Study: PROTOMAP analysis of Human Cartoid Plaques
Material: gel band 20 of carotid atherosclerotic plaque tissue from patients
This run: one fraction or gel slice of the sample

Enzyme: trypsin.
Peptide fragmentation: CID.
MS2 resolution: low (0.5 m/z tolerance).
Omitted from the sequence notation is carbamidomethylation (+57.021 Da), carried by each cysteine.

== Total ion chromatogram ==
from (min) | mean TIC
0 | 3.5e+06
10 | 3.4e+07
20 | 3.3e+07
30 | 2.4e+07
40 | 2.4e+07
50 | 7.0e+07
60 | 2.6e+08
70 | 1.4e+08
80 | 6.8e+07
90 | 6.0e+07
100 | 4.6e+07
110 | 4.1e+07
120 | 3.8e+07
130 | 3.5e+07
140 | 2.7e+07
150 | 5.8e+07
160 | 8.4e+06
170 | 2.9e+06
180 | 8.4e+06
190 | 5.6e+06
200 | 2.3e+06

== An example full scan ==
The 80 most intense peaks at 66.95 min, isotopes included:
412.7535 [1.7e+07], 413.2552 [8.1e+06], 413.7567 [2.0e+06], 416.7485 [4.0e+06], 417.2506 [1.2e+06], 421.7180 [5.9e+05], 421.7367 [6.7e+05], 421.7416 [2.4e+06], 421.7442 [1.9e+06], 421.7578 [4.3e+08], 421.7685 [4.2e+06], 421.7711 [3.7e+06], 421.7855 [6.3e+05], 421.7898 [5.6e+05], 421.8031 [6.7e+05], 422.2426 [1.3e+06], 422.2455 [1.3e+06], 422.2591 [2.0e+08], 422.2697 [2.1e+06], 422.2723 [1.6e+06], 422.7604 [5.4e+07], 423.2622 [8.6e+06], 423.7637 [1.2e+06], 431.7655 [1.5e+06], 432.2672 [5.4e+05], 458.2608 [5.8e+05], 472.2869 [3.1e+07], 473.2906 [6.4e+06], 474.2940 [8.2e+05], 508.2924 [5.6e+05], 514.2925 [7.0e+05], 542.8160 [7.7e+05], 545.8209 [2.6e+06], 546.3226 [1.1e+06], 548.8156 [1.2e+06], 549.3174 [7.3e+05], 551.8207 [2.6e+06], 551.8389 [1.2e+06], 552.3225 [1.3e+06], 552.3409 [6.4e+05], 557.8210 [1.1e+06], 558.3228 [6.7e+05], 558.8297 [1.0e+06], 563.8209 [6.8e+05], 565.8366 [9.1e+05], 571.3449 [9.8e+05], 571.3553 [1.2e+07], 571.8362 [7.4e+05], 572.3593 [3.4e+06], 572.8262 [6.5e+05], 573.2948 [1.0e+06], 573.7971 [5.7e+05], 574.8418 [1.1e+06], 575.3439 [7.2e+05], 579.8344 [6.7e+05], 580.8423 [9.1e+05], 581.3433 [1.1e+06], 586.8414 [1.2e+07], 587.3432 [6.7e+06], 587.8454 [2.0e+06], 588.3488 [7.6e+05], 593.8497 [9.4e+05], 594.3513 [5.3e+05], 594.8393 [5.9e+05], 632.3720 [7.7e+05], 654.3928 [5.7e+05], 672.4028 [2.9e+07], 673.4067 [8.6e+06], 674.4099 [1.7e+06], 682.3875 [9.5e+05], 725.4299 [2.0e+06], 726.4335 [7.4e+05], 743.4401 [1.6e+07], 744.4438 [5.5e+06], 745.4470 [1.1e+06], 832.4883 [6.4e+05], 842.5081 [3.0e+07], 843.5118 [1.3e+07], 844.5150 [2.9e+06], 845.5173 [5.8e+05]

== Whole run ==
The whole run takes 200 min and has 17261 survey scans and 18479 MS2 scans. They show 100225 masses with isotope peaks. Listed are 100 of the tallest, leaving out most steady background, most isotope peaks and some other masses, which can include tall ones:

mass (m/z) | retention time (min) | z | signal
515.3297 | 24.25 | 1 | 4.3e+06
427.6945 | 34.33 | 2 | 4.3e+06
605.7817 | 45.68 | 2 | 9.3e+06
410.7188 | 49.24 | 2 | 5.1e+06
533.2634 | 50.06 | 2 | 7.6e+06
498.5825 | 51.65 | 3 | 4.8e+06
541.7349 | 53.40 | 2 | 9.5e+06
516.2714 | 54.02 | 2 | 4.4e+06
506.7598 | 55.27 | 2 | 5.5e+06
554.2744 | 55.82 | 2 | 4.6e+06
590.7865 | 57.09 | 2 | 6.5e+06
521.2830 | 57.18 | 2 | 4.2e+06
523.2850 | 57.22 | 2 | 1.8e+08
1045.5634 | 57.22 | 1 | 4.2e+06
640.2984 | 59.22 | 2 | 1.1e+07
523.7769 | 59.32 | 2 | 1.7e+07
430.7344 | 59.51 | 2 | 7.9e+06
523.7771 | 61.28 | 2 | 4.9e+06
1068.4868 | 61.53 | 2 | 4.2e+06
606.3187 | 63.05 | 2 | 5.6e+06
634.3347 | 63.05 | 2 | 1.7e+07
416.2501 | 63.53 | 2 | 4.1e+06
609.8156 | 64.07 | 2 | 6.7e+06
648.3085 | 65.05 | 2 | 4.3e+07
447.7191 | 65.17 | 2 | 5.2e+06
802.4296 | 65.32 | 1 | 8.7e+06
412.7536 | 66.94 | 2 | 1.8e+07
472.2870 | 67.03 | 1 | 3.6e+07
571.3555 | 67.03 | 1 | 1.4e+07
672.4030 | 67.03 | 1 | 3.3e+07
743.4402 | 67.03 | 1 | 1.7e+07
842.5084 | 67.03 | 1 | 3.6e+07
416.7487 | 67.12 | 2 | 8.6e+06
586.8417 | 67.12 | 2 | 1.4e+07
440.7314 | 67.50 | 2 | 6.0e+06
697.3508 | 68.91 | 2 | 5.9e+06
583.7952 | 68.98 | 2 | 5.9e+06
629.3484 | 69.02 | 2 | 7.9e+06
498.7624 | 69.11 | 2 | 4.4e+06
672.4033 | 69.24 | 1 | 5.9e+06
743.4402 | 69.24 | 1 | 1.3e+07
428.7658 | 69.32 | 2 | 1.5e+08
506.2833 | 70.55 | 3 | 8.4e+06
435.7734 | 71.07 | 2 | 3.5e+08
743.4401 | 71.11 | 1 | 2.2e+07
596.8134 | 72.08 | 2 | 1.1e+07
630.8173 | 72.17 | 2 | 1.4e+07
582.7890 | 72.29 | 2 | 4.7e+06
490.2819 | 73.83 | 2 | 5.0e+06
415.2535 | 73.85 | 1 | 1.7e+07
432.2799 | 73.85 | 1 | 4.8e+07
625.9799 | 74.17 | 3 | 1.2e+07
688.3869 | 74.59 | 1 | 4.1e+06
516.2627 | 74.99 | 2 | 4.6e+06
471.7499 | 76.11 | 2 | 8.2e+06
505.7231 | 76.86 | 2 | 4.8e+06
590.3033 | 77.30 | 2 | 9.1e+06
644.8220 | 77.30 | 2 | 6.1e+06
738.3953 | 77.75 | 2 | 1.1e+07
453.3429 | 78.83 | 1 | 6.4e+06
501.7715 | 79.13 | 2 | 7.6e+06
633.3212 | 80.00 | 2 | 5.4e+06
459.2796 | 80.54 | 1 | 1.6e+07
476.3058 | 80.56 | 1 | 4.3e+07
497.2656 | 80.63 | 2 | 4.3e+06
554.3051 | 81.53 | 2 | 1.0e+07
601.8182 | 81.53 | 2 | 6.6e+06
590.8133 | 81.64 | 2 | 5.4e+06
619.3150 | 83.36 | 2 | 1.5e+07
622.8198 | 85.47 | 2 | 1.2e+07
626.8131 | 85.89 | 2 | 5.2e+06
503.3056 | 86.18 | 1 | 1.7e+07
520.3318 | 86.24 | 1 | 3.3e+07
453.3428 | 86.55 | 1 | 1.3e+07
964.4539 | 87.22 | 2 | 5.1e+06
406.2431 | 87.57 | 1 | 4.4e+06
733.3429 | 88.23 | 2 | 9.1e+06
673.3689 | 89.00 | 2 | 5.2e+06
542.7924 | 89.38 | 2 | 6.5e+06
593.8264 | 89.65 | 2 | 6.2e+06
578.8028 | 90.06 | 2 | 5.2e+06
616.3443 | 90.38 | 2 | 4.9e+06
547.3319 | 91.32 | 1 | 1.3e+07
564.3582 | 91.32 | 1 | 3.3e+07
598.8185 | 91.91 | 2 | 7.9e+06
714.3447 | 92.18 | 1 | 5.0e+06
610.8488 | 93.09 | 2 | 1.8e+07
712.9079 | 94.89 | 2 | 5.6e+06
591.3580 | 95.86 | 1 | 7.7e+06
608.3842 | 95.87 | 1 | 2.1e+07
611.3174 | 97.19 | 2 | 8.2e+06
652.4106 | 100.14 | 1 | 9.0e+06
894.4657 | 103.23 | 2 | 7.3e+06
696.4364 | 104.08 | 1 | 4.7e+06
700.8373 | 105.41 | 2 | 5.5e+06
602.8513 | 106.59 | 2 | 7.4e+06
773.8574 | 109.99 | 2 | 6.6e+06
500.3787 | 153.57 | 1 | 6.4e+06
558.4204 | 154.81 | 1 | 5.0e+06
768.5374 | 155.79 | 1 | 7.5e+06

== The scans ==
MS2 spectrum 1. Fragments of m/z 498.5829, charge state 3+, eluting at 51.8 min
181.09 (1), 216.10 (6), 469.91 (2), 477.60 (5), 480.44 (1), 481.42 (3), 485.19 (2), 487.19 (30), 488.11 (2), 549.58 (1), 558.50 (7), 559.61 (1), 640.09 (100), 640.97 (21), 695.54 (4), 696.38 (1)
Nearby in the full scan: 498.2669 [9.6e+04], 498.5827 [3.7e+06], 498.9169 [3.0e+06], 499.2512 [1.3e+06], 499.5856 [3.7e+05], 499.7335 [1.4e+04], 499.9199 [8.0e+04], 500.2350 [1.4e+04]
Identified fragments:
558.50	y(9)²⁺
640.09	y(10)²⁺
216.10	b(2)
What it could be:
1) SQYEQLAEQNRK (0.60)
2) anything else (0.40)

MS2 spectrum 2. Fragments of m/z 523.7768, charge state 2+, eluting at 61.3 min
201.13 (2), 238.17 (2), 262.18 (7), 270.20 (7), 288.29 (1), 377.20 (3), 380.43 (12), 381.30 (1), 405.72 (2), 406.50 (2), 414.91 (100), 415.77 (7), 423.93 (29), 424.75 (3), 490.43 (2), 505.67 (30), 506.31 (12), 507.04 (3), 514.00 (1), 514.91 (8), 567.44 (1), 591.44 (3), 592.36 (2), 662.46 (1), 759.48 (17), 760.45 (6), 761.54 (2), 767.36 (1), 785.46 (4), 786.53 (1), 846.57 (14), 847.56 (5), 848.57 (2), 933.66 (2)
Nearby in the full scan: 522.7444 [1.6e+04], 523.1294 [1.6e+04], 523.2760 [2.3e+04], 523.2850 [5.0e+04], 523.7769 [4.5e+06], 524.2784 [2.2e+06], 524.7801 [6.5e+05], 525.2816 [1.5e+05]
Identified fragments:
262.18	y(2)
377.20	y(3)
591.44	y(5)
759.48	y(7)
380.43	y(7)²⁺
846.57	y(8)
423.93	y(8)²⁺
201.13	b(2)
785.46	b(8)
414.91	y(8)-H2O²⁺
270.20	b(3)-H2O
514.91	prec-H2O²⁺
592.36	y(5) isotope
760.45	y(7) isotope
786.53	b(8) isotope
847.56	y(8) isotope
What it could be:
1) LSSPATLN[Deamidated]SR (0.99)

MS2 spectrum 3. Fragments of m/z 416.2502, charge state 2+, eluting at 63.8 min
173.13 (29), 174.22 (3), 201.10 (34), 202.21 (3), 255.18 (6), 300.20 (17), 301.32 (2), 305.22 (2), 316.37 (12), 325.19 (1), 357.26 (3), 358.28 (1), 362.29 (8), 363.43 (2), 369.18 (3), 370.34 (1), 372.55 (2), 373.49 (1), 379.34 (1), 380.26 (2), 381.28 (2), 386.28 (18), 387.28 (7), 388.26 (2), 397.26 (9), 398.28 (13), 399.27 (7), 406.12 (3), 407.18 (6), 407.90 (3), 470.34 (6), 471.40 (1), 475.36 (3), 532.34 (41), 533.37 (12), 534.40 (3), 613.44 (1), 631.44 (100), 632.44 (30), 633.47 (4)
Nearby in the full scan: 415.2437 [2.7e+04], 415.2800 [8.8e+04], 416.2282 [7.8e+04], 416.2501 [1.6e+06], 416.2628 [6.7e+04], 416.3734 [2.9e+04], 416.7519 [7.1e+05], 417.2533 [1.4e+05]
Identified fragments:
305.22	y(3)
362.29	y(4)
475.36	y(5)
532.34	y(6)
631.44	y(7)
316.37	y(7)²⁺
201.10	b(2)
300.20	b(3)
357.26	b(4)
470.34	b(5)
173.13	a(2)
363.43	y(4) isotope
471.40	b(5) isotope
533.37	y(6) isotope
632.44	y(7) isotope
What it could be:
1) SLVGLGGTK (0.99)

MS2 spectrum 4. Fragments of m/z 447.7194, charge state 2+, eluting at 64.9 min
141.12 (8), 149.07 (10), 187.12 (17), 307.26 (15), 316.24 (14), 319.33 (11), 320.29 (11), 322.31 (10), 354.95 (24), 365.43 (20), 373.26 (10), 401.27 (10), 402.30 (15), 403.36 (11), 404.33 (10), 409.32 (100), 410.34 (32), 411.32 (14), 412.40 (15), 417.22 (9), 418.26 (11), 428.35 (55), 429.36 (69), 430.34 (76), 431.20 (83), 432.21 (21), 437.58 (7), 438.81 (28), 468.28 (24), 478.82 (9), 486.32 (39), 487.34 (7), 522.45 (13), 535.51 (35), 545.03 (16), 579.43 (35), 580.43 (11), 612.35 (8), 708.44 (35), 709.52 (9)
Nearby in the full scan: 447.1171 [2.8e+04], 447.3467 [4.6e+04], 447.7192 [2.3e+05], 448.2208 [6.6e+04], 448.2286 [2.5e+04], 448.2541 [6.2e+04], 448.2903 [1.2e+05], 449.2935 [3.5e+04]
Identified fragments:
322.31	y(2)
409.32	y(3)
522.45	y(4)
579.43	y(5)
708.44	y(6)
354.95	y(6)²⁺
412.40	y(7)²⁺
187.12	b(2)
316.24	b(3)
373.26	b(4)
486.32	b(5)
468.28	b(5)-H2O
438.81	prec-H2O²⁺
410.34	y(3) isotope
487.34	b(5) isotope
580.43	y(5) isotope
709.52	y(6) isotope
What it could be:
1) ADEGISFR (0.99)

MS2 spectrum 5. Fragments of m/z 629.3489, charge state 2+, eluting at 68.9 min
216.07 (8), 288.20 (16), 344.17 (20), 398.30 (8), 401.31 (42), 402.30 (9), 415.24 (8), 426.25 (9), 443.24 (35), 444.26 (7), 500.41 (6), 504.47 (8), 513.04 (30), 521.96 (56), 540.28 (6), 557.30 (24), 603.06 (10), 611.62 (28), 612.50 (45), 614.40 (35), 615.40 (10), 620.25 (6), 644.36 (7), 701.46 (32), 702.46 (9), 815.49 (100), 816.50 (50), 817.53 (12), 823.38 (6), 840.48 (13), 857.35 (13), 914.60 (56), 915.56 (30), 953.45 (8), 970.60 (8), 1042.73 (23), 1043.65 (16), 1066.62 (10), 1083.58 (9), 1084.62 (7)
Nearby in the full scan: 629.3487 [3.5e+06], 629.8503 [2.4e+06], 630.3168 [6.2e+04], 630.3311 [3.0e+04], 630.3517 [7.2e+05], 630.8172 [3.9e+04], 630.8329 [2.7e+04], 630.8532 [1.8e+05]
Identified fragments:
288.20	y(2)
401.31	y(3)
500.41	y(4)
614.40	y(6)
701.46	y(7)
815.49	y(8)
914.60	y(9)
1042.73	y(10)
521.96	y(10)²⁺
216.07	b(2)
344.17	b(3)
443.24	b(4)
644.36	b(6)
857.35	b(9)
970.60	b(10)
1083.58	b(11)
513.04	y(10)-H2O²⁺
426.25	b(4)-NH3
540.28	b(5)-NH3
840.48	b(9)-NH3
953.45	b(10)-NH3
1066.62	b(11)-NH3
415.24	a(4)
557.30	b(5) or y(5)
620.25	prec-H2O²⁺
402.30	y(3) isotope
444.26	b(4) isotope
615.40	y(6) isotope
702.46	y(7) isotope
816.50	y(8) isotope
915.56	y(9) isotope
1043.65	y(10) isotope
1084.62	b(11) isotope
What it could be:
1) TNQVNSGGVLLR (0.99)

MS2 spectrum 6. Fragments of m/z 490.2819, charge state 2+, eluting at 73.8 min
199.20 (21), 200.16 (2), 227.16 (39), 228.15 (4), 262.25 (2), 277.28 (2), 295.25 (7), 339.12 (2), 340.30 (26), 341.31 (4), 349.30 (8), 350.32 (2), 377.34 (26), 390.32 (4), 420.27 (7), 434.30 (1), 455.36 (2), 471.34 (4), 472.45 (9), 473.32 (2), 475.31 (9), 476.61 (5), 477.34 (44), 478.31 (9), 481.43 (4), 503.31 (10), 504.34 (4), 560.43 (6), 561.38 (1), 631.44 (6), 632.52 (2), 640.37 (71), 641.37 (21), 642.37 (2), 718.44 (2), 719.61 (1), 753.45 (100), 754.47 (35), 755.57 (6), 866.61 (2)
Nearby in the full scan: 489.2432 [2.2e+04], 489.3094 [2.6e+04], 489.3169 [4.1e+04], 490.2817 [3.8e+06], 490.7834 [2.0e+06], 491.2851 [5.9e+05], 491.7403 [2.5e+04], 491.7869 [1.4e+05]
Identified fragments:
262.25	y(2)
349.30	y(3)
420.27	y(4)
477.34	y(5)
640.37	y(6)
753.45	y(7)
377.34	y(7)²⁺
227.16	b(2)
340.30	b(3)
503.31	b(4)
560.43	b(5)
631.44	b(6)
718.44	b(7)
199.20	a(2)
475.31	a(4)
481.43	prec-H2O²⁺
350.32	y(3) isotope
478.31	y(5) isotope
504.34	b(4) isotope
561.38	b(5) isotope
632.52	b(6) isotope
641.37	y(6) isotope
754.47	y(7) isotope
What it could be:
1) LLIYGASSR (0.99)

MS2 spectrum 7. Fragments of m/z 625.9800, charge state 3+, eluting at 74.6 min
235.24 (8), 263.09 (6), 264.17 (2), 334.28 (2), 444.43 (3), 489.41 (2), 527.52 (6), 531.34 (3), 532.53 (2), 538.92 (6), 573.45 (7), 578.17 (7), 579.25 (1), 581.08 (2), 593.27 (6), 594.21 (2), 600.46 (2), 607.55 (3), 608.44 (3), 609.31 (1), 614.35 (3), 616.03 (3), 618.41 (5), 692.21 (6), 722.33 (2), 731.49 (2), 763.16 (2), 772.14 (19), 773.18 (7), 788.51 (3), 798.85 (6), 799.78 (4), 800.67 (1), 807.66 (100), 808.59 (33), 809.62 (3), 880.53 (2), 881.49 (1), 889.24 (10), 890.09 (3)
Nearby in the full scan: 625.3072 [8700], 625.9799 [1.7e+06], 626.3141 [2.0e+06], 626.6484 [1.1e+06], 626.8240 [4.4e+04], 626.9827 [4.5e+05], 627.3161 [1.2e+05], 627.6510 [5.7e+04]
Identified fragments:
444.43	y(4)
531.34	y(5)
618.41	y(6)
731.49	y(7)
788.51	y(8)
527.52	y(10)²⁺
772.14	y(14)²⁺
807.66	y(15)²⁺
889.24	y(16)²⁺
263.09	b(2)
722.33	b(6)
573.45	b(10)²⁺
235.24	a(2)
What it could be:
1) VYACEVTHQGLSSPVTK (0.99)

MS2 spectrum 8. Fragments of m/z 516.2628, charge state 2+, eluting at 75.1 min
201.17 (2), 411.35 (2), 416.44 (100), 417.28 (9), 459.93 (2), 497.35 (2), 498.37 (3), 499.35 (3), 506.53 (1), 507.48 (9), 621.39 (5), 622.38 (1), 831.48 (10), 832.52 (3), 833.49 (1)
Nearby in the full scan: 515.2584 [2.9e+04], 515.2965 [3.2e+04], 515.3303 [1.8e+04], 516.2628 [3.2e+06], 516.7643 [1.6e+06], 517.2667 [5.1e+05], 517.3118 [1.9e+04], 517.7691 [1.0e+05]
Identified fragments:
621.39	y(5)
831.48	y(7)
416.44	y(7)²⁺
459.93	y(8)²⁺
201.17	b(2)
411.35	b(4)
507.48	prec-H2O²⁺
622.38	y(5) isotope
832.52	y(7) isotope
What it could be:
1) LSPLGEEMR (0.90)

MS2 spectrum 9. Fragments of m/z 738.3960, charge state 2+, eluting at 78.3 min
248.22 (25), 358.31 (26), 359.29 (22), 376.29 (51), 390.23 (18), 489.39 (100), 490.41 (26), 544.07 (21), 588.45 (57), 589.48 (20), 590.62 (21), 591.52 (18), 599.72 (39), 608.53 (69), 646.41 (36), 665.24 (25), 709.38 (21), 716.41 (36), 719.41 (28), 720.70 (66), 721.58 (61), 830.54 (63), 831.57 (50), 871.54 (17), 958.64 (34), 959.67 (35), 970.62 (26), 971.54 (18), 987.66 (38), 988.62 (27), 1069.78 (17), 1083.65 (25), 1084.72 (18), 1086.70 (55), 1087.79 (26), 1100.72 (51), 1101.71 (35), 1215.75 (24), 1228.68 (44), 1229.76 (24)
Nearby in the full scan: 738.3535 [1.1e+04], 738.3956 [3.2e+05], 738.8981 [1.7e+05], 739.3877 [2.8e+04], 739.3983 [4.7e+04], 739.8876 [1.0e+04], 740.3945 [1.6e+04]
Identified fragments:
248.22	y(2)
376.29	y(3)
489.39	y(4)
588.45	y(5)
716.41	y(6)
830.54	y(7)
958.64	y(8)
1086.70	y(9)
544.07	y(9)²⁺
1215.75	y(10)
608.53	y(10)²⁺
665.24	y(11)²⁺
390.23	b(3)
646.41	b(5)
987.66	b(8)
1100.72	b(9)
1228.68	b(10)
358.31	y(3)-H2O
871.54	b(7)-NH3
970.62	b(8)-NH3
1083.65	b(9)-NH3
490.41	y(4) isotope
589.48	y(5) isotope
971.54	b(8)-NH3 isotope
988.62	b(8) isotope
1084.72	b(9)-NH3 isotope
1087.79	y(9) isotope
1101.71	b(9) isotope
1229.76	b(10) isotope
What it could be:
1) FLEQQNQVLQTK (0.99)

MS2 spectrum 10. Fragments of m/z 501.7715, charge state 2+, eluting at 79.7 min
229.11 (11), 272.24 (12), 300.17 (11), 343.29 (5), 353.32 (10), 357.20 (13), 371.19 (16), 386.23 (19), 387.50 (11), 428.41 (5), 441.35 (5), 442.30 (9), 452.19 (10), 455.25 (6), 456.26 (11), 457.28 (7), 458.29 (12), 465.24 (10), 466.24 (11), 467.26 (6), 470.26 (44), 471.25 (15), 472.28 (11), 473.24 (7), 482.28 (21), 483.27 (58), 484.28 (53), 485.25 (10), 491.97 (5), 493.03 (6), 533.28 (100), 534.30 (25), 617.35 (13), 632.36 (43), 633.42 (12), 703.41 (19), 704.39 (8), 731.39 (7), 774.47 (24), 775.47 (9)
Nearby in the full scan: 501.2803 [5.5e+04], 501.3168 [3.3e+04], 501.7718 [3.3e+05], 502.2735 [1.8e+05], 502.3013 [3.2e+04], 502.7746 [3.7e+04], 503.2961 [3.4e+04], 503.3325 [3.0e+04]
Identified fragments:
386.23	y(3)
533.28	y(4)
632.36	y(5)
703.41	y(6)
774.47	y(7)
229.11	b(2)
300.17	b(3)
371.19	b(4)
470.26	b(5)
617.35	b(6)
731.39	b(7)
452.19	b(5)-H2O
442.30	a(5)
272.24	y(2) or a(3)
493.03	prec-H2O²⁺
471.25	b(5) isotope
534.30	y(4) isotope
633.42	y(5) isotope
704.39	y(6) isotope
775.47	y(7) isotope
What it could be:
1) IDAAVFNPR (0.99)

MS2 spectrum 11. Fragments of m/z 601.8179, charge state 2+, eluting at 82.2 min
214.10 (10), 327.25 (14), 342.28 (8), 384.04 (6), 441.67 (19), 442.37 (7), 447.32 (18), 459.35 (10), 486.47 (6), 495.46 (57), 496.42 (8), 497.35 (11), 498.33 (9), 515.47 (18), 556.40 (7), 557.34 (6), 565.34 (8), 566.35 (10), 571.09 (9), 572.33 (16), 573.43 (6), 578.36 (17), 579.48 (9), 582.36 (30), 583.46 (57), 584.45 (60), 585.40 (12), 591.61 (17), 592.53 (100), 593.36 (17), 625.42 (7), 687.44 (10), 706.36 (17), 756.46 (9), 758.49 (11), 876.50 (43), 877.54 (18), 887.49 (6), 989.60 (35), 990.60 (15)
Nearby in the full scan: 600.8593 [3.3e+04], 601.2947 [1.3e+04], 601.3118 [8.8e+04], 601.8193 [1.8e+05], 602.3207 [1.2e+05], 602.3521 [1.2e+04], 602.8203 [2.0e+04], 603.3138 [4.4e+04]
Identified fragments:
447.32	y(4)
578.36	y(5)
706.36	y(6)
876.50	y(8)
989.60	y(9)
495.46	y(9)²⁺
214.10	b(2)
327.25	b(3)
497.35	b(5)
625.42	b(6)
756.46	b(7)
486.47	y(9)-H2O²⁺
592.53	prec-H2O²⁺
579.48	y(5) isotope
877.54	y(8) isotope
990.60	y(9) isotope
What it could be:
1) NVIGLQMGTNR (0.99)

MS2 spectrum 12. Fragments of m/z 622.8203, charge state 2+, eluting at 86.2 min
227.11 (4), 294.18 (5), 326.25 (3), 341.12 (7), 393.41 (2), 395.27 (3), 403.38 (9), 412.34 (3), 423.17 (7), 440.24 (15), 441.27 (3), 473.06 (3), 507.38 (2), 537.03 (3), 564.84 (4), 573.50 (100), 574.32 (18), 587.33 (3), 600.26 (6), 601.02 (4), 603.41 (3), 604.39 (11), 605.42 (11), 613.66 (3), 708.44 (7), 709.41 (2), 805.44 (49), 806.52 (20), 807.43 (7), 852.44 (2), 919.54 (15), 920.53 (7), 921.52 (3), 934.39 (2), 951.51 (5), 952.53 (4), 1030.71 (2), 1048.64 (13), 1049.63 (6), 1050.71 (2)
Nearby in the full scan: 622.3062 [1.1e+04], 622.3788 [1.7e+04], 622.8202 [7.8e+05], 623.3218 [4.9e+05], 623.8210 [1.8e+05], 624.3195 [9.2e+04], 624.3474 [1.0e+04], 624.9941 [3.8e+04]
Identified fragments:
294.18	y(2)
393.41	y(3)
708.44	y(6)
805.44	y(7)
403.38	y(7)²⁺
919.54	y(8)
1048.64	y(9)
573.50	y(10)²⁺
326.25	b(3)
440.24	b(4)
852.44	b(8)
951.51	b(9)
507.38	y(4)-NH3
423.17	b(4)-NH3
934.39	b(9)-NH3
412.34	a(4)
441.27	b(4) isotope
709.41	y(6) isotope
806.52	y(7) isotope
920.53	y(8) isotope
952.53	b(9) isotope
1049.63	y(9) isotope
What it could be:
1) VPENPPSMVFK (0.99)

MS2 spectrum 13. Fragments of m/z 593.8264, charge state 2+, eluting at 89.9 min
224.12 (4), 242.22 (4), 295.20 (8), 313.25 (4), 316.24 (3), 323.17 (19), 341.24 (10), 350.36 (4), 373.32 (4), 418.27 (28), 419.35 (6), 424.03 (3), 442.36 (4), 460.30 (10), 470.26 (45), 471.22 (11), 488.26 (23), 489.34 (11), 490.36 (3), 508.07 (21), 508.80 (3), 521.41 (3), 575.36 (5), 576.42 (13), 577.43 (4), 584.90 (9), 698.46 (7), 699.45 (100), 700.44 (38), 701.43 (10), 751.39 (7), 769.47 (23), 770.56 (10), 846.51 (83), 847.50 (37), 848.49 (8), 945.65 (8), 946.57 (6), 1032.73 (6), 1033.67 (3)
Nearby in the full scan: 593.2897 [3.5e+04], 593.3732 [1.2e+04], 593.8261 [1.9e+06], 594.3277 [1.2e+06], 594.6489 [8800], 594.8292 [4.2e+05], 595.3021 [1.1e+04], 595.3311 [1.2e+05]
Identified fragments:
418.27	y(4)
489.34	y(5)
699.45	y(7)
350.36	y(7)²⁺
846.51	y(8)
945.65	y(9)
1032.73	y(10)
242.22	b(3)
341.24	b(4)
488.26	b(5)
698.46	b(7)
769.47	b(8)
508.07	y(10)-H2O²⁺
224.12	b(3)-H2O
323.17	b(4)-H2O
470.26	b(5)-H2O
751.39	b(8)-H2O
313.25	a(4)
460.30	a(5)
584.90	prec-H2O²⁺
419.35	y(4) isotope
471.22	b(5)-H2O isotope
490.36	y(5) isotope
700.44	y(7) isotope
770.56	b(8) isotope
847.50	y(8) isotope
1033.67	y(10) isotope
What it could be:
1) GPSVFPLAPSSK (0.99)

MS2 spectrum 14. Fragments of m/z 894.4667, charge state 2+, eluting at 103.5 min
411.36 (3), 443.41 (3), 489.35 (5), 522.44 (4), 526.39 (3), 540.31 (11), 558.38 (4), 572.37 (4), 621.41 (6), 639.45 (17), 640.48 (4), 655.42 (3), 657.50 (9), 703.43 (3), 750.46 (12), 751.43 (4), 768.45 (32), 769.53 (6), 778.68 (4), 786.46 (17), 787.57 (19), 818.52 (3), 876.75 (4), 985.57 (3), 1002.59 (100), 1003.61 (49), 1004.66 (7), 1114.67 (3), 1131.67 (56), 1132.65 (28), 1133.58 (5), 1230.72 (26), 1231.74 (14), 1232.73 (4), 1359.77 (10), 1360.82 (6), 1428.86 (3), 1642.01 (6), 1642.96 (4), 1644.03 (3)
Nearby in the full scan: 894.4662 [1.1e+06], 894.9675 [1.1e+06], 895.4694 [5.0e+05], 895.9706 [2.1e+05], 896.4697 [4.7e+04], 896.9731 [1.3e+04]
Identified fragments:
489.35	y(4)
703.43	y(6)
818.52	y(7)
1002.59	y(9)
1131.67	y(10)
1230.72	y(11)
1359.77	y(12)
787.57	y(14)²⁺
558.38	b(5)
657.50	b(6)
786.46	b(7)
1428.86	b(13)
1642.01	b(15)
985.57	y(9)-NH3
1114.67	y(10)-NH3
778.68	y(14)-H2O²⁺
411.36	b(4)-H2O
540.31	b(5)-H2O
639.45	b(6)-H2O
768.45	b(7)-H2O
769.53	b(7)-H2O isotope
1003.61	y(9) isotope
1132.65	y(10) isotope
1231.74	y(11) isotope
1360.82	y(12) isotope
1642.96	b(15) isotope
What it could be:
1) TITLEVEPSDTIENVK (0.99)

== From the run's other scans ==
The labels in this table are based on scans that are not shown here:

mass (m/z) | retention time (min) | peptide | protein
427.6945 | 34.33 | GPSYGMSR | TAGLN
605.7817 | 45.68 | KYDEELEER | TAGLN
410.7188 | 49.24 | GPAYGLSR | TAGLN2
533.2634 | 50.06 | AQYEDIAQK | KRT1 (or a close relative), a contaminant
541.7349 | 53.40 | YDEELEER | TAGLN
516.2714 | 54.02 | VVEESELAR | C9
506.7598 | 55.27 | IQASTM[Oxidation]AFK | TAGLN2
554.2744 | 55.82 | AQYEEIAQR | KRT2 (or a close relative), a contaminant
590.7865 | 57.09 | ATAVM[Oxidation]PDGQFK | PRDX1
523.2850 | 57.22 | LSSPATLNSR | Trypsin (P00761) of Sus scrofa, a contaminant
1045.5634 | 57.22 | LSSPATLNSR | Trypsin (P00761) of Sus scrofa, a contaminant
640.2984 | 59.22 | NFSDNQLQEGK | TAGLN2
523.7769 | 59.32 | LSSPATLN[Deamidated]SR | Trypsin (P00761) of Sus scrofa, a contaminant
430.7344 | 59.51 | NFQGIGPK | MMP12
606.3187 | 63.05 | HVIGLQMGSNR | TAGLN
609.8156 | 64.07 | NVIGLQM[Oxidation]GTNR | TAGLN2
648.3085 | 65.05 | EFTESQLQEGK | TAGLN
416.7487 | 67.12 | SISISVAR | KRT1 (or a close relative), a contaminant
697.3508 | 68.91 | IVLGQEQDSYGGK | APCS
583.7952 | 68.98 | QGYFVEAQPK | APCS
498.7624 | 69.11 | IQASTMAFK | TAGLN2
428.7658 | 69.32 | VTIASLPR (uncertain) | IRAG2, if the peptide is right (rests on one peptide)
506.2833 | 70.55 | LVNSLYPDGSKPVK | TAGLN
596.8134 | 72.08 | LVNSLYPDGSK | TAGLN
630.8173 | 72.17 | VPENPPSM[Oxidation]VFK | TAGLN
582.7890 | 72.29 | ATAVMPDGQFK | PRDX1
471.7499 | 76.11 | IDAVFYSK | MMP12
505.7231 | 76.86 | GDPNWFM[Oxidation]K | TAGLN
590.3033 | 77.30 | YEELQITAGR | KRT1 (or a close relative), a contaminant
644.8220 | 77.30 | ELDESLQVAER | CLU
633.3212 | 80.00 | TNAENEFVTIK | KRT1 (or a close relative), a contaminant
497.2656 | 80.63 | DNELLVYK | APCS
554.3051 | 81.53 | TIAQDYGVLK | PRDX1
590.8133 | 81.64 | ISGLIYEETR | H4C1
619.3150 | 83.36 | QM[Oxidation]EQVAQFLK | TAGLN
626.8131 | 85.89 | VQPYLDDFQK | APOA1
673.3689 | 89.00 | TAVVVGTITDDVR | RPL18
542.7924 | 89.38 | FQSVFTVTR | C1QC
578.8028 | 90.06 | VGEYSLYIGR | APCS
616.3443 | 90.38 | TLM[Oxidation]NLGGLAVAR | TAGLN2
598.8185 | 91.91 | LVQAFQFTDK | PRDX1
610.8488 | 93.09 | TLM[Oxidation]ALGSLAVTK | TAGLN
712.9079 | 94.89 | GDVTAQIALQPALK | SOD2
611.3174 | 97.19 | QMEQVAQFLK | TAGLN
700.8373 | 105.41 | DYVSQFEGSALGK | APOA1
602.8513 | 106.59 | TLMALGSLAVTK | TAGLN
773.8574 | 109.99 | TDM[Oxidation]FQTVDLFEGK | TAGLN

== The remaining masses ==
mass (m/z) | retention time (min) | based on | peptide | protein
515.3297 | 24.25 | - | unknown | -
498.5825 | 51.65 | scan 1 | SQYEQLAEQNRK (uncertain) | KRT10 (or a close relative), a contaminant, if the peptide is right
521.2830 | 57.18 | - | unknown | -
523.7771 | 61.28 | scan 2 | LSSPATLN[Deamidated]SR | Trypsin (P00761) of Sus scrofa, a contaminant
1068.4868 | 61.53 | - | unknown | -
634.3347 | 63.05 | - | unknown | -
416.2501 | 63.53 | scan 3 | SLVGLGGTK | KRT2 (or a close relative), a contaminant
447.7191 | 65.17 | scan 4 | ADEGISFR | PRDX1
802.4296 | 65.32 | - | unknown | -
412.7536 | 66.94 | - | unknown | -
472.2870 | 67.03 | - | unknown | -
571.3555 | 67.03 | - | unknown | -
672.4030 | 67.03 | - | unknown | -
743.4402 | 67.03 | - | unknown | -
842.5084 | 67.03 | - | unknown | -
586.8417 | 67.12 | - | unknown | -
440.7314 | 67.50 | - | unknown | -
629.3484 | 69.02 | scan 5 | TNQVNSGGVLLR | C1QC
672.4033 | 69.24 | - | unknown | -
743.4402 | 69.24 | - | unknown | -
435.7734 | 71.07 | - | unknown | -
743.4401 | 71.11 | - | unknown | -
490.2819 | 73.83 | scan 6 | LLIYGASSR | IGKV3-20
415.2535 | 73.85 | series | probably a PEG-type polymer or detergent, one of a series with steps of C2H4O | -
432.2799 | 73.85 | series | probably a PEG-type polymer or detergent, one of a series with steps of C2H4O | -
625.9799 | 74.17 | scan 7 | VYACEVTHQGLSSPVTK | Immunoglobulin kappa light chain (P0DOX7) (or a close relative)
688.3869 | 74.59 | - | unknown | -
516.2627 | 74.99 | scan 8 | LSPLGEEMR | APOA1
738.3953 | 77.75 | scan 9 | FLEQQNQVLQTK | KRT1 (or a close relative), a contaminant
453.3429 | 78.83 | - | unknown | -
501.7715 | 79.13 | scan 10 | IDAAVFNPR | MMP12
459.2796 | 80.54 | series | probably a PEG-type polymer or detergent, one of a series with steps of C2H4O | -
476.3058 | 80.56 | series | probably a PEG-type polymer or detergent, one of a series with steps of C2H4O | -
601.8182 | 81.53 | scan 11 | NVIGLQMGTNR | TAGLN2
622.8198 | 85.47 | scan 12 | VPENPPSMVFK | TAGLN
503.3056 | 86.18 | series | probably a PEG-type polymer or detergent, one of a series with steps of C2H4O | -
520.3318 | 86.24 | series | probably a PEG-type polymer or detergent, one of a series with steps of C2H4O | -
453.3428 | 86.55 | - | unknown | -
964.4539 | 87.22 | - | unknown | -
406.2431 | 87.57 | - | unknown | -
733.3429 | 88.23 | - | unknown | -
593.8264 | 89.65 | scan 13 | GPSVFPLAPSSK | Immunoglobulin gamma-1 heavy chain (P0DOX5) (or a close relative)
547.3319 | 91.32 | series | probably a PEG-type polymer or detergent, one of a series with steps of C2H4O | -
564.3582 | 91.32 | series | probably a PEG-type polymer or detergent, one of a series with steps of C2H4O | -
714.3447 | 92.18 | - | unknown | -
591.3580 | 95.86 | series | probably a PEG-type polymer or detergent, one of a series with steps of C2H4O | -
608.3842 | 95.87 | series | probably a PEG-type polymer or detergent, one of a series with steps of C2H4O | -
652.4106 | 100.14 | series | probably a PEG-type polymer or detergent, one of a series with steps of C2H4O | -
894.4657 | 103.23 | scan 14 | TITLEVEPSDTIENVK | UBA52 (or a close relative)
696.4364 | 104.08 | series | probably a PEG-type polymer or detergent, one of a series with steps of C2H4O | -
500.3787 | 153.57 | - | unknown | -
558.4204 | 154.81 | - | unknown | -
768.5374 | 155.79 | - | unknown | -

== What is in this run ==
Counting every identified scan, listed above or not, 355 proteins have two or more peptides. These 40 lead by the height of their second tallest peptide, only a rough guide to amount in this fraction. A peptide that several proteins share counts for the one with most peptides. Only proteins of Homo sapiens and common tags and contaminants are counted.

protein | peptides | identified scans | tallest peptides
Trypsin (P00761, Sus scrofa), a common contaminant | 16 | 129 | 4.3e+08 1.8e+08 2.1e+06
Transgelin (TAGLN, Q01995) | 19 | 404 | 4.3e+07 2.4e+07 1.8e+07
Keratin, type II cytoskeletal 1 (KRT1, P04264), a common contaminant | 46 | 295 | 1.1e+07 1.1e+07 9.2e+06
Peroxiredoxin-1 (PRDX1, Q06830) | 13 | 114 | 1.2e+07 1.0e+07 7.9e+06
Keratin, type I cytoskeletal 10 (KRT10, P13645), a common contaminant | 34 | 130 | 8.5e+06 7.9e+06 4.8e+06
Macrophage metalloelastase (MMP12, P39900) | 12 | 62 | 8.2e+06 7.9e+06 7.6e+06
Ubiquitin-ribosomal protein eL40 fusion protein (UBA52, P62987) (or a close relative) | 5 | 115 | 9.0e+06 7.3e+06 2.4e+06
Transgelin-2 (TAGLN2, P37802) | 10 | 146 | 1.1e+07 6.7e+06 5.5e+06
Complement C1q subcomponent subunit C (C1QC, P02747) | 6 | 56 | 7.9e+06 6.5e+06 2.9e+06
Histone H2A type 1-B/E (H2AC4, P04908) (or a close relative) | 6 | 33 | 1.4e+07 6.1e+06 5.1e+05
Serum amyloid P-component (APCS, P02743) | 8 | 77 | 5.9e+06 5.9e+06 5.2e+06
Apolipoprotein A-I (APOA1, P02647) | 23 | 183 | 5.5e+06 5.2e+06 4.6e+06
Histone H4 (H4C1, P62805) | 7 | 49 | 5.4e+06 4.4e+06 2.4e+06
Keratin, type II cytoskeletal 2 epidermal (KRT2, P35908), a common contaminant | 35 | 102 | 4.6e+06 4.1e+06 3.6e+06
Immunoglobulin gamma-1 heavy chain (P0DOX5) | 9 | 42 | 6.2e+06 3.3e+06 1.0e+06
Large ribosomal subunit protein eL15 (RPL15, P61313) | 7 | 14 | 4.0e+06 3.1e+06 1.4e+06
Large ribosomal subunit protein uL13 (RPL13A, P40429) | 11 | 39 | 8.0e+06 2.9e+06 8.2e+05
Large ribosomal subunit protein eL18 (RPL18, Q07020) | 7 | 33 | 5.2e+06 2.9e+06 2.0e+06
Keratin, type I cytoskeletal 9 (KRT9, P35527), a common contaminant | 25 | 119 | 3.5e+06 2.8e+06 2.8e+06
Superoxide dismutase [Mn], mitochondrial (SOD2, P04179) | 8 | 31 | 5.6e+06 2.6e+06 1.5e+06
Small ribosomal subunit protein eS7 (RPS7, P62081) | 6 | 11 | 2.8e+06 2.1e+06 2.1e+06
Peroxiredoxin-2 (PRDX2, P32119) | 6 | 25 | 2.4e+06 2.0e+06 8.9e+05
Actin, cytoplasmic 2 (ACTG1, P63261) (or a close relative) | 11 | 56 | 2.4e+06 1.8e+06 9.9e+05
Hemoglobin subunit beta (HBB, P68871) | 8 | 31 | 3.5e+06 1.7e+06 9.8e+05
Clusterin (CLU, P10909) | 11 | 54 | 6.1e+06 1.6e+06 1.3e+06
Lysozyme C (LYZ, P61626) | 7 | 33 | 2.8e+06 1.6e+06 3.5e+05
Histone H2B type 1-D (H2BC5, P58876) (or a close relative) | 5 | 12 | 5.8e+06 1.6e+06 7.3e+05
ATP synthase peripheral stalk subunit OSCP, mitochondrial (ATP5PO, P48047) | 10 | 35 | 3.1e+06 1.5e+06 1.5e+06
Immunoglobulin kappa light chain (P0DOX7) (or a close relative) | 12 | 254 | 1.2e+07 1.4e+06 9.2e+05
Keratin, type II cytoskeletal 5 (KRT5, P13647), a common contaminant | 22 | 59 | 2.0e+06 1.2e+06 8.0e+05
Vitronectin (VTN, P04004) | 8 | 29 | 1.7e+06 1.2e+06 5.1e+05
Fibrinogen alpha chain (FGA, P02671) | 15 | 48 | 2.3e+06 1.1e+06 8.4e+05
Small ribosomal subunit protein uS4 (RPS9, P46781) | 10 | 18 | 1.2e+06 1.1e+06 1.1e+06
Glutathione peroxidase 3 (GPX3, P22352) | 5 | 36 | 1.4e+06 1.0e+06 7.8e+05
Glutathione peroxidase 1 (GPX1, P07203) | 7 | 24 | 1.2e+06 1.0e+06 7.7e+05
Complement C4-A (C4A, P0C0L4) (or a close relative) | 10 | 26 | 1.8e+06 8.9e+05 8.4e+05
Transmembrane emp24 domain-containing protein 9 (TMED9, Q9BVK6) | 5 | 11 | 1.6e+06 8.9e+05 7.2e+04
Apolipoprotein E (APOE, P02649) | 16 | 48 | 1.0e+06 8.4e+05 6.8e+05
Complement C3 (C3, P01024) | 15 | 61 | 1.3e+06 8.3e+05 4.4e+05
Apolipoprotein A-IV (APOA4, P06727) | 10 | 25 | 1.0e+06 8.3e+05 5.6e+05